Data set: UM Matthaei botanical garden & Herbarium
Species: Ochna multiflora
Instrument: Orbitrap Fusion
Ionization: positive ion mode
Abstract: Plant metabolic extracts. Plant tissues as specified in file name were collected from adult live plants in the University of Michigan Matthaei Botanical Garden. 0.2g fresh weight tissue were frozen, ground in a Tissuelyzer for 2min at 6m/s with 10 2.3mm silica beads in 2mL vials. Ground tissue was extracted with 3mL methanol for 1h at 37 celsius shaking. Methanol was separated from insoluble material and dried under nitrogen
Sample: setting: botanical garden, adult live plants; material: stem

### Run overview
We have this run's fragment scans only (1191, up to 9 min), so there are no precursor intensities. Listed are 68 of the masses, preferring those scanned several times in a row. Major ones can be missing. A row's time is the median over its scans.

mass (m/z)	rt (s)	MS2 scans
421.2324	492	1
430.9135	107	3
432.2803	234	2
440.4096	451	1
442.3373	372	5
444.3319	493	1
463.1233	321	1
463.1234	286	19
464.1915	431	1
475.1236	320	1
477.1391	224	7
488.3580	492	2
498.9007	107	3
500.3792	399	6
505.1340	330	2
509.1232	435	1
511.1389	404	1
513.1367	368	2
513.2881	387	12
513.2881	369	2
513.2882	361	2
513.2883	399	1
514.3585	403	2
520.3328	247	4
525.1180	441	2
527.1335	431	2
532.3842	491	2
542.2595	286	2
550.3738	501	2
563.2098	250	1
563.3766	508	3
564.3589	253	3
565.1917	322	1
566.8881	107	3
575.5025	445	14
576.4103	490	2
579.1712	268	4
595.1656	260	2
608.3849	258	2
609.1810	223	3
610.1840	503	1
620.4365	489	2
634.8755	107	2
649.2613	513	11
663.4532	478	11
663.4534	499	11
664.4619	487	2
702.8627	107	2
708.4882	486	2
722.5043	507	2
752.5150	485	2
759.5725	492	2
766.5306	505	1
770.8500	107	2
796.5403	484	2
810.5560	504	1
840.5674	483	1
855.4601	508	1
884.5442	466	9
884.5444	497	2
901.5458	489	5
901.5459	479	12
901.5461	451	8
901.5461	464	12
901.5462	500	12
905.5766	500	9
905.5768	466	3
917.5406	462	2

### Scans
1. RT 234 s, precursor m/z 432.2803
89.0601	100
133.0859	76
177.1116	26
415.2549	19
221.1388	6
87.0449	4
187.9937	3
[M+NH4]+ of C18H38O10, probably Nonaethylene glycol, OCCOCCOCCOCCOCCOCCOCCOCCOCCO. (p = 0.88).
Chance of each structure for C18H38O10 [M+NH4]+: Nonaethylene glycol, OCCOCCOCCOCCOCCOCCOCCOCCOCCO: 88%; not listed: 12%
Fragment ions: 415.2549 C18H39O10+ loss of NH3; 221.1388 C10H21O5+; 177.1116 C8H17O4+; 133.0859 C6H13O3+; 89.0601 C4H9O2+

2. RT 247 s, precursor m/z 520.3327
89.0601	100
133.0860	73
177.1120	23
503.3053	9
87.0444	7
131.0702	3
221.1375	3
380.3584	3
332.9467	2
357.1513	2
[M+NH4]+ of undecaethylene glycol (C22H46O12); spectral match. OCCOCCOCCOCCOCCOCCOCCOCCOCCOCCOCCO.
Fragment ions: 503.3053 C22H47O12+ loss of NH3; 221.1375 C10H21O5+; 177.1120 C8H17O4+; 133.0860 C6H13O3+; 131.0702 C6H11O3+; 89.0601 C4H9O2+; 87.0444 C4H7O2+

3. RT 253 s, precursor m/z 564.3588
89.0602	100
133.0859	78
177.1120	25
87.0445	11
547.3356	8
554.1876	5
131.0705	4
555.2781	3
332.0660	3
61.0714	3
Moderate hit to dodecaethylene glycol, C(COCCOCCOCCO)OCCOCCOCCOCCOCCOCCOCCOCCO; C24H50O13 as [M+NH4]+. The formula is firmer than the structure.
Fragment ions: 547.3356 C24H51O13+ loss of NH3; 177.1120 C8H17O4+; 133.0859 C6H13O3+; 131.0705 C6H11O3+; 89.0602 C4H9O2+; 87.0445 C4H7O2+

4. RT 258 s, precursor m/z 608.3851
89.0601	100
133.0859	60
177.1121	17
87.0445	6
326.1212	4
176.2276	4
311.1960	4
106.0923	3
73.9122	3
HO-PEG13-OH, OCCOCCOCCOCCOCCOCCOCCOCCOCCOCCOCCOCCOCCO; C26H54O14, [M+NH4]+. No standard was run. (p = 0.96).
Chance of each structure for C26H54O14 [M+NH4]+: HO-PEG13-OH, OCCOCCOCCOCCOCCOCCOCCOCCOCCOCCOCCOCCOCCO: 96%; not listed: 4%
Fragment ions: 177.1121 C8H17O4+; 133.0859 C6H13O3+; 89.0601 C4H9O2+; 87.0445 C4H7O2+

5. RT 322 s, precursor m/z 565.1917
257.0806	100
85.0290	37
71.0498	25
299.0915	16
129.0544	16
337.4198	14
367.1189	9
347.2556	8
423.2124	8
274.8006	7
[M+H]+ of C27H32O13; a weak lead is CC1OC(OCC2OC(Oc3cc(O)c4c(c3)OC(c3ccccc3)CC4=O)C(O)C(O)C2O)C(O)C(O)C1O or something close to it. (p = 0.52). Likely class: Flavonoids.
Chance of each structure for C27H32O13 [M+H]+: CC1OC(OCC2OC(Oc3cc(O)c4c(c3)OC(c3ccccc3)CC4=O)C(O)C(O)C2O)C(O)C(O)C1O: 33%; Pinocembrin 7-rhamnosylglucoside, CC1OC(OC2C(Oc3cc(O)c4c(c3)OC(c3ccccc3)CC4=O)OC(CO)C(O)C2O)C(O)C(O)C1O: 11%; not listed: 56%
Fragment ions: 367.1189 C21H19O6+; 299.0915 C17H15O5+; 257.0806 C15H13O4+; 129.0544 C6H9O3+; 85.0290 C4H5O2+; 71.0498 C4H7O+

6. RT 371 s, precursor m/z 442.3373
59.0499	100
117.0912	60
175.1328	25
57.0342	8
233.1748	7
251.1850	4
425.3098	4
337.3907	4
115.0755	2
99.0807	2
[M+NH4]+ of C21H44O8, probably PPG (7), CC(O)COC(C)COC(C)COC(C)COC(C)COC(C)COC(C)CO. (p = 0.86).
Chance of each structure for C21H44O8 [M+NH4]+: PPG (7), CC(O)COC(C)COC(C)COC(C)COC(C)COC(C)COC(C)CO: 86%; CC(O)COCC(C)OCC(C)OCC(C)OCC(C)OCC(C)OCC(C)O: 3%; not listed: 11%
Fragment ions: 425.3098 C21H45O8+ loss of NH3; 251.1850 C12H27O5+; 233.1748 C12H25O4+; 175.1328 C9H19O3+; 117.0912 C6H13O2+; 59.0499 C3H7O+; 57.0342 C3H5O+

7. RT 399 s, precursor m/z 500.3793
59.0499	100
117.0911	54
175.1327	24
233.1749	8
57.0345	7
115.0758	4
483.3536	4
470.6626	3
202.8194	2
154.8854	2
[M+NH4]+ of C24H50O9, probably PPG (8), CC(O)COC(C)COC(C)COC(C)COC(C)COC(C)COC(C)COC(C)CO. (p = 0.72).
Chance of each structure for C24H50O9 [M+NH4]+: PPG (8), CC(O)COC(C)COC(C)COC(C)COC(C)COC(C)COC(C)COC(C)CO: 72%; CC(O)COC(C)COC(C)COC(C)COCC(C)OCC(C)OCC(C)OCC(C)O: 6%; not listed: 22%
Fragment ions: 233.1749 C12H25O4+; 175.1327 C9H19O3+; 117.0911 C6H13O2+; 59.0499 C3H7O+; 57.0345 C3H5O+

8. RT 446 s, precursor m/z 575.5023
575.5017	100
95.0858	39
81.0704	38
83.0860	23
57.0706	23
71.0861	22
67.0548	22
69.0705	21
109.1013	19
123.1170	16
C37H67O4+; most likely C37H68O5 as [M+H-H2O]+. No structure assigned. (p = 0.95). Likely class: Glycerolipids.
Fragment ions: 575.5017 C37H67O4+ precursor; 123.1170 C9H15+; 109.1013 C8H13+; 95.0858 C7H11+; 83.0860 C6H11+; 81.0704 C6H9+; 71.0861 C5H11+; 69.0705 C5H9+; 67.0548 C5H7+; 57.0706 C4H9+

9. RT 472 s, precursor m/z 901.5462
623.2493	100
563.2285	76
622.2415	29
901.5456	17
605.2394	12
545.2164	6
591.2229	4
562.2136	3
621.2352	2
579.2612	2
[M+H]+ of C55H72N4O7; a weak lead is C=CC1=C(C)C2=NC1=CC1=NC(=C(CC)C1=CO)C=c1[nH]c3c(c1C)C(=O)C(O)(C(=O)OC)C=3C1=NC(=C2)C(C)C1CCC(=O)OCC=C(C)CCCC(C)CCCC(C)CCCC(C)C or something close to it. (p = 0.51).
Fragment ions: 901.5456 C55H73N4O7+ precursor; 623.2493 C35H35N4O7+; 622.2415 C35H34N4O7+•; 605.2394 C35H33N4O6+; 563.2285 C33H31N4O5+

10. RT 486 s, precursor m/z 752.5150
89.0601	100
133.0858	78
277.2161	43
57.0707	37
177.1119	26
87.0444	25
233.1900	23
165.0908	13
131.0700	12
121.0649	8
[M+NH4]+ of C38H70O13, probably CC(C)(C)CC(C)(C)c1ccc(OCCOCCOCCOCCOCCOCCOCCOCCOCCOCCOCCOCCO)cc1. (p = 0.74).
Chance of each structure for C38H70O13 [M+NH4]+: CC(C)(C)CC(C)(C)c1ccc(OCCOCCOCCOCCOCCOCCOCCOCCOCCOCCOCCOCCO)cc1: 74%; CCCCCCCCc1ccc(OCCOCCOCCOCCOCCOCCOCCOCCOCCOCCOCCOCCO)cc1: 4%; not listed: 22%
Fragment ions: 277.2161 C18H29O2+; 233.1900 C16H25O+; 177.1119 C8H17O4+; 165.0908 C10H13O2+; 133.0858 C6H13O3+; 131.0700 C6H11O3+; 121.0649 C8H9O+; 89.0601 C4H9O2+; 87.0444 C4H7O2+; 57.0707 C4H9+

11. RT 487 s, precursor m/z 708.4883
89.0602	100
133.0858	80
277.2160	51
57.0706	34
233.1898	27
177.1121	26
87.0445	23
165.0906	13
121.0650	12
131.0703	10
[M+NH4]+ of C36H66O12; best candidate, uncertain: Octoxynol-11, CC(C)(C)CC(C)(C)c1ccc(OCCOCCOCCOCCOCCOCCOCCOCCOCCOCCOCCO)cc1. (p = 0.57).
Chance of each structure for C36H66O12 [M+NH4]+: Octoxynol-11, CC(C)(C)CC(C)(C)c1ccc(OCCOCCOCCOCCOCCOCCOCCOCCOCCOCCOCCO)cc1: 57%; CCCCCCCCc1ccc(OCCOCCOCCOCCOCCOCCOCCOCCOCCOCCOCCO)cc1: 8%; not listed: 35%
Fragment ions: 277.2160 C18H29O2+; 233.1898 C16H25O+; 177.1121 C8H17O4+; 165.0906 C10H13O2+; 133.0858 C6H13O3+; 131.0703 C6H11O3+; 121.0650 C8H9O+; 89.0602 C4H9O2+; 87.0445 C4H7O2+; 57.0706 C4H9+

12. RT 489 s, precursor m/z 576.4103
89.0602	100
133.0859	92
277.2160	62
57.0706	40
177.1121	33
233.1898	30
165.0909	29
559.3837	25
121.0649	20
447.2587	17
[M+NH4]+ of C30H54O9; best candidate, uncertain: Anapoe-X-114, CC(C)(C)CC(C)(C)c1ccc(OCCOCCOCCOCCOCCOCCOCCOCCO)cc1. (p = 0.54).
Chance of each structure for C30H54O9 [M+NH4]+: Anapoe-X-114, CC(C)(C)CC(C)(C)c1ccc(OCCOCCOCCOCCOCCOCCOCCOCCO)cc1: 54%; CCCCCCCCc1ccc(OCCOCCOCCOCCOCCOCCOCCOCCO)cc1: 11%; not listed: 35%
Fragment ions: 559.3837 C30H55O9+ loss of NH3; 447.2587 C22H39O9+; 277.2160 C18H29O2+; 233.1898 C16H25O+; 177.1121 C8H17O4+; 165.0909 C10H13O2+; 133.0859 C6H13O3+; 121.0649 C8H9O+; 89.0602 C4H9O2+; 57.0706 C4H9+

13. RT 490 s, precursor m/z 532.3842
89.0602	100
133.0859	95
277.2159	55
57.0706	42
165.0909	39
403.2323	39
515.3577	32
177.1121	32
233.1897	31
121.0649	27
[M+NH4]+ of C28H50O8, probably CC(C)(C)CC(C)(C)c1ccc(OCCOCCOCCOCCOCCOCCOCCO)cc1. (p = 0.79).
Chance of each structure for C28H50O8 [M+NH4]+: CC(C)(C)CC(C)(C)c1ccc(OCCOCCOCCOCCOCCOCCOCCO)cc1: 79%; not listed: 21%
Fragment ions: 515.3577 C28H51O8+ loss of NH3; 403.2323 C20H35O8+; 277.2159 C18H29O2+; 233.1897 C16H25O+; 165.0909 C10H13O2+; 121.0649 C8H9O+; 57.0706 C4H9+

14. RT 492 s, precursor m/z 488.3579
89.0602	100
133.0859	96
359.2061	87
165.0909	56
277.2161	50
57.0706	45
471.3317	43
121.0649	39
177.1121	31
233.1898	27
[M+NH4]+ of C26H46O7, probably CC(C)(C)CC(C)(C)c1ccc(OCCOCCOCCOCCOCCOCCO)cc1. (p = 0.78).
Chance of each structure for C26H46O7 [M+NH4]+: CC(C)(C)CC(C)(C)c1ccc(OCCOCCOCCOCCOCCOCCO)cc1: 78%; not listed: 22%
Fragment ions: 471.3317 C26H47O7+ loss of NH3; 359.2061 C18H31O7+; 233.1898 C16H25O+; 165.0909 C10H13O2+; 121.0649 C8H9O+; 57.0706 C4H9+

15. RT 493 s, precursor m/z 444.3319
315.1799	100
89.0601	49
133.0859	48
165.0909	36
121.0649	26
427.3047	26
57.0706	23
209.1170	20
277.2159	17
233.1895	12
[M+NH4]+ of C24H42O6, probably CC(C)(C)CC(C)(C)c1ccc(OCCOCCOCCOCCOCCO)cc1. (p = 0.77).
Chance of each structure for C24H42O6 [M+NH4]+: CC(C)(C)CC(C)(C)c1ccc(OCCOCCOCCOCCOCCO)cc1: 77%; not listed: 23%
Fragment ions: 427.3047 C24H43O6+ loss of NH3; 315.1799 C16H27O6+; 233.1895 C16H25O+; 209.1170 C12H17O3+; 165.0909 C10H13O2+; 121.0649 C8H9O+; 57.0706 C4H9+

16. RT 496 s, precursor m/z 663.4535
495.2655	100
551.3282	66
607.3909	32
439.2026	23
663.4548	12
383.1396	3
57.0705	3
Tris(2,4-di-tert-butylphenyl)phosphate, C42H63O4P, [M+H]+, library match (level 2). SMILES CC(C)(C)c1ccc(OP(=O)(Oc2ccc(C(C)(C)C)cc2C(C)(C)C)Oc2ccc(C(C)(C)C)cc2C(C)(C)C)c(C(C)(C)C)c1.
Fragment ions: 663.4548 C42H64O4P+ precursor; 607.3909 C38H56O4P+ loss of C4H8; 551.3282 C34H48O4P+; 495.2655 C30H40O4P+; 439.2026 C26H32O4P+; 383.1396 C22H24O4P+

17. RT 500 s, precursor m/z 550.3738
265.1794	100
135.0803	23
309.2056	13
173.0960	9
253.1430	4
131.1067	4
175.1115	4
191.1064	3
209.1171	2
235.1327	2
[M+NH4]+ of C31H48O7; best candidate, uncertain: CCCCOCCOCC(O)COc1ccc(C(C)(C)c2ccc(OCC(O)COCCCC)cc2)cc1. (p = 0.65).
Chance of each structure for C31H48O7 [M+NH4]+: CCCCOCCOCC(O)COc1ccc(C(C)(C)c2ccc(OCC(O)COCCCC)cc2)cc1: 65%; CC(C)COCCOCC(O)COc1ccc(C(C)(C)c2ccc(OCC(O)COCC(C)C)cc2)cc1 (in silico): 3%; not listed: 32%
Fragment ions: 309.2056 C18H29O4+; 265.1794 C16H25O3+; 253.1430 C14H21O4+; 173.0960 C12H13O+; 135.0803 C9H11O+

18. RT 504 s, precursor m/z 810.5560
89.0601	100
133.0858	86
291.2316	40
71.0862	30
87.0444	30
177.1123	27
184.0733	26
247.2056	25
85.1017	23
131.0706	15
[M+NH4]+ of C41H76O14; a weak lead is CCCCCCCCCc1ccc(OCCOCCOCCOCCOCCOCCOCCOCCOCCOCCOCCOCCOCCO)cc1 or something close to it. (p = 0.52).
Chance of each structure for C41H76O14 [M+NH4]+: CCCCCCCCCc1ccc(OCCOCCOCCOCCOCCOCCOCCOCCOCCOCCOCCOCCOCCO)cc1: 23%; CCCCCCC(C)(C)c1ccc(OCCOCCOCCOCCOCCOCCOCCOCCOCCOCCOCCOCCOCCO)cc1: 5%; CCC(C)CCC(CC)c1ccc(OCCOCCOCCOCCOCCOCCOCCOCCOCCOCCOCCOCCOCCO)cc1: 5%; CCCCCC(C)(CC)c1ccc(OCCOCCOCCOCCOCCOCCOCCOCCOCCOCCOCCOCCOCCO)cc1: 3%; not listed: 64%
Fragment ions: 291.2316 C19H31O2+; 247.2056 C17H27O+; 177.1123 C8H17O4+; 133.0858 C6H13O3+; 131.0706 C6H11O3+; 89.0601 C4H9O2+; 87.0444 C4H7O2+; 85.1017 C6H13+; 71.0862 C5H11+

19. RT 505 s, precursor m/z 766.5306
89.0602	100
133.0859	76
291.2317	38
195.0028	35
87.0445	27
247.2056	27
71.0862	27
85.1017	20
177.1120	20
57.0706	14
[M+NH4]+ of C39H72O13; a weak lead is CCCCCCCCCc1ccc(OCCOCCOCCOCCOCCOCCOCCOCCOCCOCCOCCOCCO)cc1 or something close to it. (p = 0.52).
Chance of each structure for C39H72O13 [M+NH4]+: CCCCCCCCCc1ccc(OCCOCCOCCOCCOCCOCCOCCOCCOCCOCCOCCOCCO)cc1: 33%; CCCCCCC(C)(C)c1ccc(OCCOCCOCCOCCOCCOCCOCCOCCOCCOCCOCCOCCO)cc1: 4%; not listed: 63%
Fragment ions: 291.2317 C19H31O2+; 247.2056 C17H27O+; 177.1120 C8H17O4+; 133.0859 C6H13O3+; 89.0602 C4H9O2+; 87.0445 C4H7O2+; 85.1017 C6H13+; 71.0862 C5H11+; 57.0706 C4H9+

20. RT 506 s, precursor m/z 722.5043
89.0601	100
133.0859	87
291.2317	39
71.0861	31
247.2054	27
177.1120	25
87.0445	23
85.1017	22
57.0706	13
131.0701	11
[M+NH4]+ of C37H68O12; a weak lead is CCCCCCCCCc1ccc(OCCOCCOCCOCCOCCOCCOCCOCCOCCOCCOCCO)cc1 or something close to it. (p = 0.53). Likely class: Phenol ethers.
Chance of each structure for C37H68O12 [M+NH4]+: CCCCCCCCCc1ccc(OCCOCCOCCOCCOCCOCCOCCOCCOCCOCCOCCO)cc1: 37%; CCCCCCC(C)(C)c1ccc(OCCOCCOCCOCCOCCOCCOCCOCCOCCOCCOCCO)cc1: 11%; CCC(C)CCC(CC)c1ccc(OCCOCCOCCOCCOCCOCCOCCOCCOCCOCCOCCO)cc1: 6%; not listed: 46%
Fragment ions: 291.2317 C19H31O2+; 247.2054 C17H27O+; 177.1120 C8H17O4+; 133.0859 C6H13O3+; 131.0701 C6H11O3+; 89.0601 C4H9O2+; 87.0445 C4H7O2+; 85.1017 C6H13+; 71.0861 C5H11+; 57.0706 C4H9+

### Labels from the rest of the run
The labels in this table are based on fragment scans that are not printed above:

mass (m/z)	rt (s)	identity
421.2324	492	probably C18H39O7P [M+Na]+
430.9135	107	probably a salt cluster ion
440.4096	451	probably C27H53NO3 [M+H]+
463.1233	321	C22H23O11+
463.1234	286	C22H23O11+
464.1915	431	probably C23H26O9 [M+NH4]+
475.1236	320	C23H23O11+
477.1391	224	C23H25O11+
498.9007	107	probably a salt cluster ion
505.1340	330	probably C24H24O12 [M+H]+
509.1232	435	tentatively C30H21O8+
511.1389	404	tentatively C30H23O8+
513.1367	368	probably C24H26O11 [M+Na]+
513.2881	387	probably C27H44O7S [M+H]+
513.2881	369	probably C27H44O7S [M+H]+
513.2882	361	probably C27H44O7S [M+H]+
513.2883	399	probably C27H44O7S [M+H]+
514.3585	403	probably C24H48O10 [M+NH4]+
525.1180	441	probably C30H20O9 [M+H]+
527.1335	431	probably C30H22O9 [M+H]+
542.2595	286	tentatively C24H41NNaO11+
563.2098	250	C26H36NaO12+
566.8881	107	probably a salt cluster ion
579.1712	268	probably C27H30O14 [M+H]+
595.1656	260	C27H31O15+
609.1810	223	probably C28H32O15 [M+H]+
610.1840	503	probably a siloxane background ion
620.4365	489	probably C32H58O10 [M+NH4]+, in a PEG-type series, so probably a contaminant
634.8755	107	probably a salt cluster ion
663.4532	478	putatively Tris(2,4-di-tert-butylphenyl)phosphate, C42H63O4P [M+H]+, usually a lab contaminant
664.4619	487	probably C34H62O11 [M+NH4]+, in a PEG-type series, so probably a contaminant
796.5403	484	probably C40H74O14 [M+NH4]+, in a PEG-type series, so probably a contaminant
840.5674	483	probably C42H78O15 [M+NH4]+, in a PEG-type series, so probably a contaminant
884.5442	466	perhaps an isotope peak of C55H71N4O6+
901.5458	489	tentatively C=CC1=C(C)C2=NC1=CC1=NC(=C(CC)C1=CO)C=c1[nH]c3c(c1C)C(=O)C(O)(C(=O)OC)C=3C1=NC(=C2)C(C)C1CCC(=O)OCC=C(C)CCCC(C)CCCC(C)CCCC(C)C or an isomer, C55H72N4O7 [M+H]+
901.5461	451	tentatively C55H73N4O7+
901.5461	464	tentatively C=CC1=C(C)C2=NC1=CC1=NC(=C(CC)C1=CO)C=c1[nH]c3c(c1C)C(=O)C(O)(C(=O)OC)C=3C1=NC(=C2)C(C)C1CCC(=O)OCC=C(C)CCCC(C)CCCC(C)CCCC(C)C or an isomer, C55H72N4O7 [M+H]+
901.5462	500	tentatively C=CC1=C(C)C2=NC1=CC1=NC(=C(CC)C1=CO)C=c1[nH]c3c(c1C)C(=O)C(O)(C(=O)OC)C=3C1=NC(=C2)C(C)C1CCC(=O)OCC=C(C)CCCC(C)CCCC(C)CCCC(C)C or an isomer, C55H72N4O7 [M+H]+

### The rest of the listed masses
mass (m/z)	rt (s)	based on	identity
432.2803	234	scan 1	likely Nonaethylene glycol, C18H38O10 [M+NH4]+, usually a lab contaminant
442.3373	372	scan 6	likely PPG (7), C21H44O8 [M+NH4]+, usually a lab contaminant
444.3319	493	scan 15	likely CC(C)(C)CC(C)(C)c1ccc(OCCOCCOCCOCCOCCO)cc1, C24H42O6 [M+NH4]+, usually a lab contaminant
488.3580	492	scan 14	likely CC(C)(C)CC(C)(C)c1ccc(OCCOCCOCCOCCOCCOCCO)cc1, C26H46O7 [M+NH4]+, usually a lab contaminant
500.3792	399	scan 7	likely PPG (8), C24H50O9 [M+NH4]+, usually a lab contaminant
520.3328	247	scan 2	putatively undecaethylene glycol, C22H46O12 [M+NH4]+, usually a lab contaminant
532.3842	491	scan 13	likely CC(C)(C)CC(C)(C)c1ccc(OCCOCCOCCOCCOCCOCCOCCO)cc1, C28H50O8 [M+NH4]+, usually a lab contaminant
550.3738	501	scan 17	tentatively CCCCOCCOCC(O)COc1ccc(C(C)(C)c2ccc(OCC(O)COCCCC)cc2)cc1, C31H48O7 [M+NH4]+, usually a lab contaminant
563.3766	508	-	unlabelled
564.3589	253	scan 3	tentatively dodecaethylene glycol or an isomer, C24H50O13 [M+NH4]+, usually a lab contaminant
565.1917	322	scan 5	tentatively CC1OC(OCC2OC(Oc3cc(O)c4c(c3)OC(c3ccccc3)CC4=O)C(O)C(O)C2O)C(O)C(O)C1O or an isomer, C27H32O13 [M+H]+
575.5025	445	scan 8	probably C37H68O5 [M+H-H2O]+
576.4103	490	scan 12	tentatively Anapoe-X-114, C30H54O9 [M+NH4]+, usually a lab contaminant
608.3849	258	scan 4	HO-PEG13-OH, C26H54O14 [M+NH4]+, usually a lab contaminant
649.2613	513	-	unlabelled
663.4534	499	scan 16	putatively Tris(2,4-di-tert-butylphenyl)phosphate, C42H63O4P [M+H]+, usually a lab contaminant
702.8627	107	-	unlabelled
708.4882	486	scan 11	tentatively Octoxynol-11, C36H66O12 [M+NH4]+, usually a lab contaminant
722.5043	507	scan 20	tentatively CCCCCCCCCc1ccc(OCCOCCOCCOCCOCCOCCOCCOCCOCCOCCOCCO)cc1 or an isomer, C37H68O12 [M+NH4]+, usually a lab contaminant
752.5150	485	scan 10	likely CC(C)(C)CC(C)(C)c1ccc(OCCOCCOCCOCCOCCOCCOCCOCCOCCOCCOCCOCCO)cc1, C38H70O13 [M+NH4]+, usually a lab contaminant
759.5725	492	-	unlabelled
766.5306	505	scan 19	tentatively CCCCCCCCCc1ccc(OCCOCCOCCOCCOCCOCCOCCOCCOCCOCCOCCOCCO)cc1 or an isomer, C39H72O13 [M+NH4]+, usually a lab contaminant
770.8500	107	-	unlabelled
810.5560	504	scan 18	tentatively CCCCCCCCCc1ccc(OCCOCCOCCOCCOCCOCCOCCOCCOCCOCCOCCOCCOCCO)cc1 or an isomer, C41H76O14 [M+NH4]+, usually a lab contaminant
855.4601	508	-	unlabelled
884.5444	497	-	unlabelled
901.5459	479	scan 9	tentatively C=CC1=C(C)C2=NC1=CC1=NC(=C(CC)C1=CO)C=c1[nH]c3c(c1C)C(=O)C(O)(C(=O)OC)C=3C1=NC(=C2)C(C)C1CCC(=O)OCC=C(C)CCCC(C)CCCC(C)CCCC(C)C or an isomer, C55H72N4O7 [M+H]+
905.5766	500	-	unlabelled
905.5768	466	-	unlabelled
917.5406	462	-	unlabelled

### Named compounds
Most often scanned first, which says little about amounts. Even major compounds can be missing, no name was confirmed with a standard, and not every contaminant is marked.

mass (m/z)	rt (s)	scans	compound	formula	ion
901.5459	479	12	tentatively C=CC1=C(C)C2=NC1=CC1=NC(=C(CC)C1=CO)C=c1[nH]c3c(c1C)C(=O)C(O)(C(=O)OC)C=3C1=NC(=C2)C(C)C1CCC(=O)OCC=C(C)CCCC(C)CCCC(C)CCCC(C)C or an isomer	C55H72N4O7	[M+H]+
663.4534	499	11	putatively Tris(2,4-di-tert-butylphenyl)phosphate, usually a lab contaminant	C42H63O4P	[M+H]+
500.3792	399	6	likely PPG (8), usually a lab contaminant	C24H50O9	[M+NH4]+
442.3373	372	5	likely PPG (7), usually a lab contaminant	C21H44O8	[M+NH4]+
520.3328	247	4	putatively undecaethylene glycol, usually a lab contaminant	C22H46O12	[M+NH4]+
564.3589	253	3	tentatively dodecaethylene glycol or an isomer, usually a lab contaminant	C24H50O13	[M+NH4]+
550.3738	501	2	tentatively CCCCOCCOCC(O)COc1ccc(C(C)(C)c2ccc(OCC(O)COCCCC)cc2)cc1, usually a lab contaminant	C31H48O7	[M+NH4]+
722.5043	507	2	tentatively CCCCCCCCCc1ccc(OCCOCCOCCOCCOCCOCCOCCOCCOCCOCCOCCO)cc1 or an isomer, usually a lab contaminant	C37H68O12	[M+NH4]+
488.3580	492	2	likely CC(C)(C)CC(C)(C)c1ccc(OCCOCCOCCOCCOCCOCCO)cc1, usually a lab contaminant	C26H46O7	[M+NH4]+
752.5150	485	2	likely CC(C)(C)CC(C)(C)c1ccc(OCCOCCOCCOCCOCCOCCOCCOCCOCCOCCOCCOCCO)cc1, usually a lab contaminant	C38H70O13	[M+NH4]+
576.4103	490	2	tentatively Anapoe-X-114, usually a lab contaminant	C30H54O9	[M+NH4]+
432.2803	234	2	likely Nonaethylene glycol, usually a lab contaminant	C18H38O10	[M+NH4]+
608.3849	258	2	HO-PEG13-OH, usually a lab contaminant	C26H54O14	[M+NH4]+
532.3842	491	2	likely CC(C)(C)CC(C)(C)c1ccc(OCCOCCOCCOCCOCCOCCOCCO)cc1, usually a lab contaminant	C28H50O8	[M+NH4]+
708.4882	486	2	tentatively Octoxynol-11, usually a lab contaminant	C36H66O12	[M+NH4]+
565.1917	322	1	tentatively CC1OC(OCC2OC(Oc3cc(O)c4c(c3)OC(c3ccccc3)CC4=O)C(O)C(O)C2O)C(O)C(O)C1O or an isomer	C27H32O13	[M+H]+
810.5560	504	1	tentatively CCCCCCCCCc1ccc(OCCOCCOCCOCCOCCOCCOCCOCCOCCOCCOCCOCCOCCO)cc1 or an isomer, usually a lab contaminant	C41H76O14	[M+NH4]+
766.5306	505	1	tentatively CCCCCCCCCc1ccc(OCCOCCOCCOCCOCCOCCOCCOCCOCCOCCOCCOCCO)cc1 or an isomer, usually a lab contaminant	C39H72O13	[M+NH4]+
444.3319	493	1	likely CC(C)(C)CC(C)(C)c1ccc(OCCOCCOCCOCCOCCO)cc1, usually a lab contaminant	C24H42O6	[M+NH4]+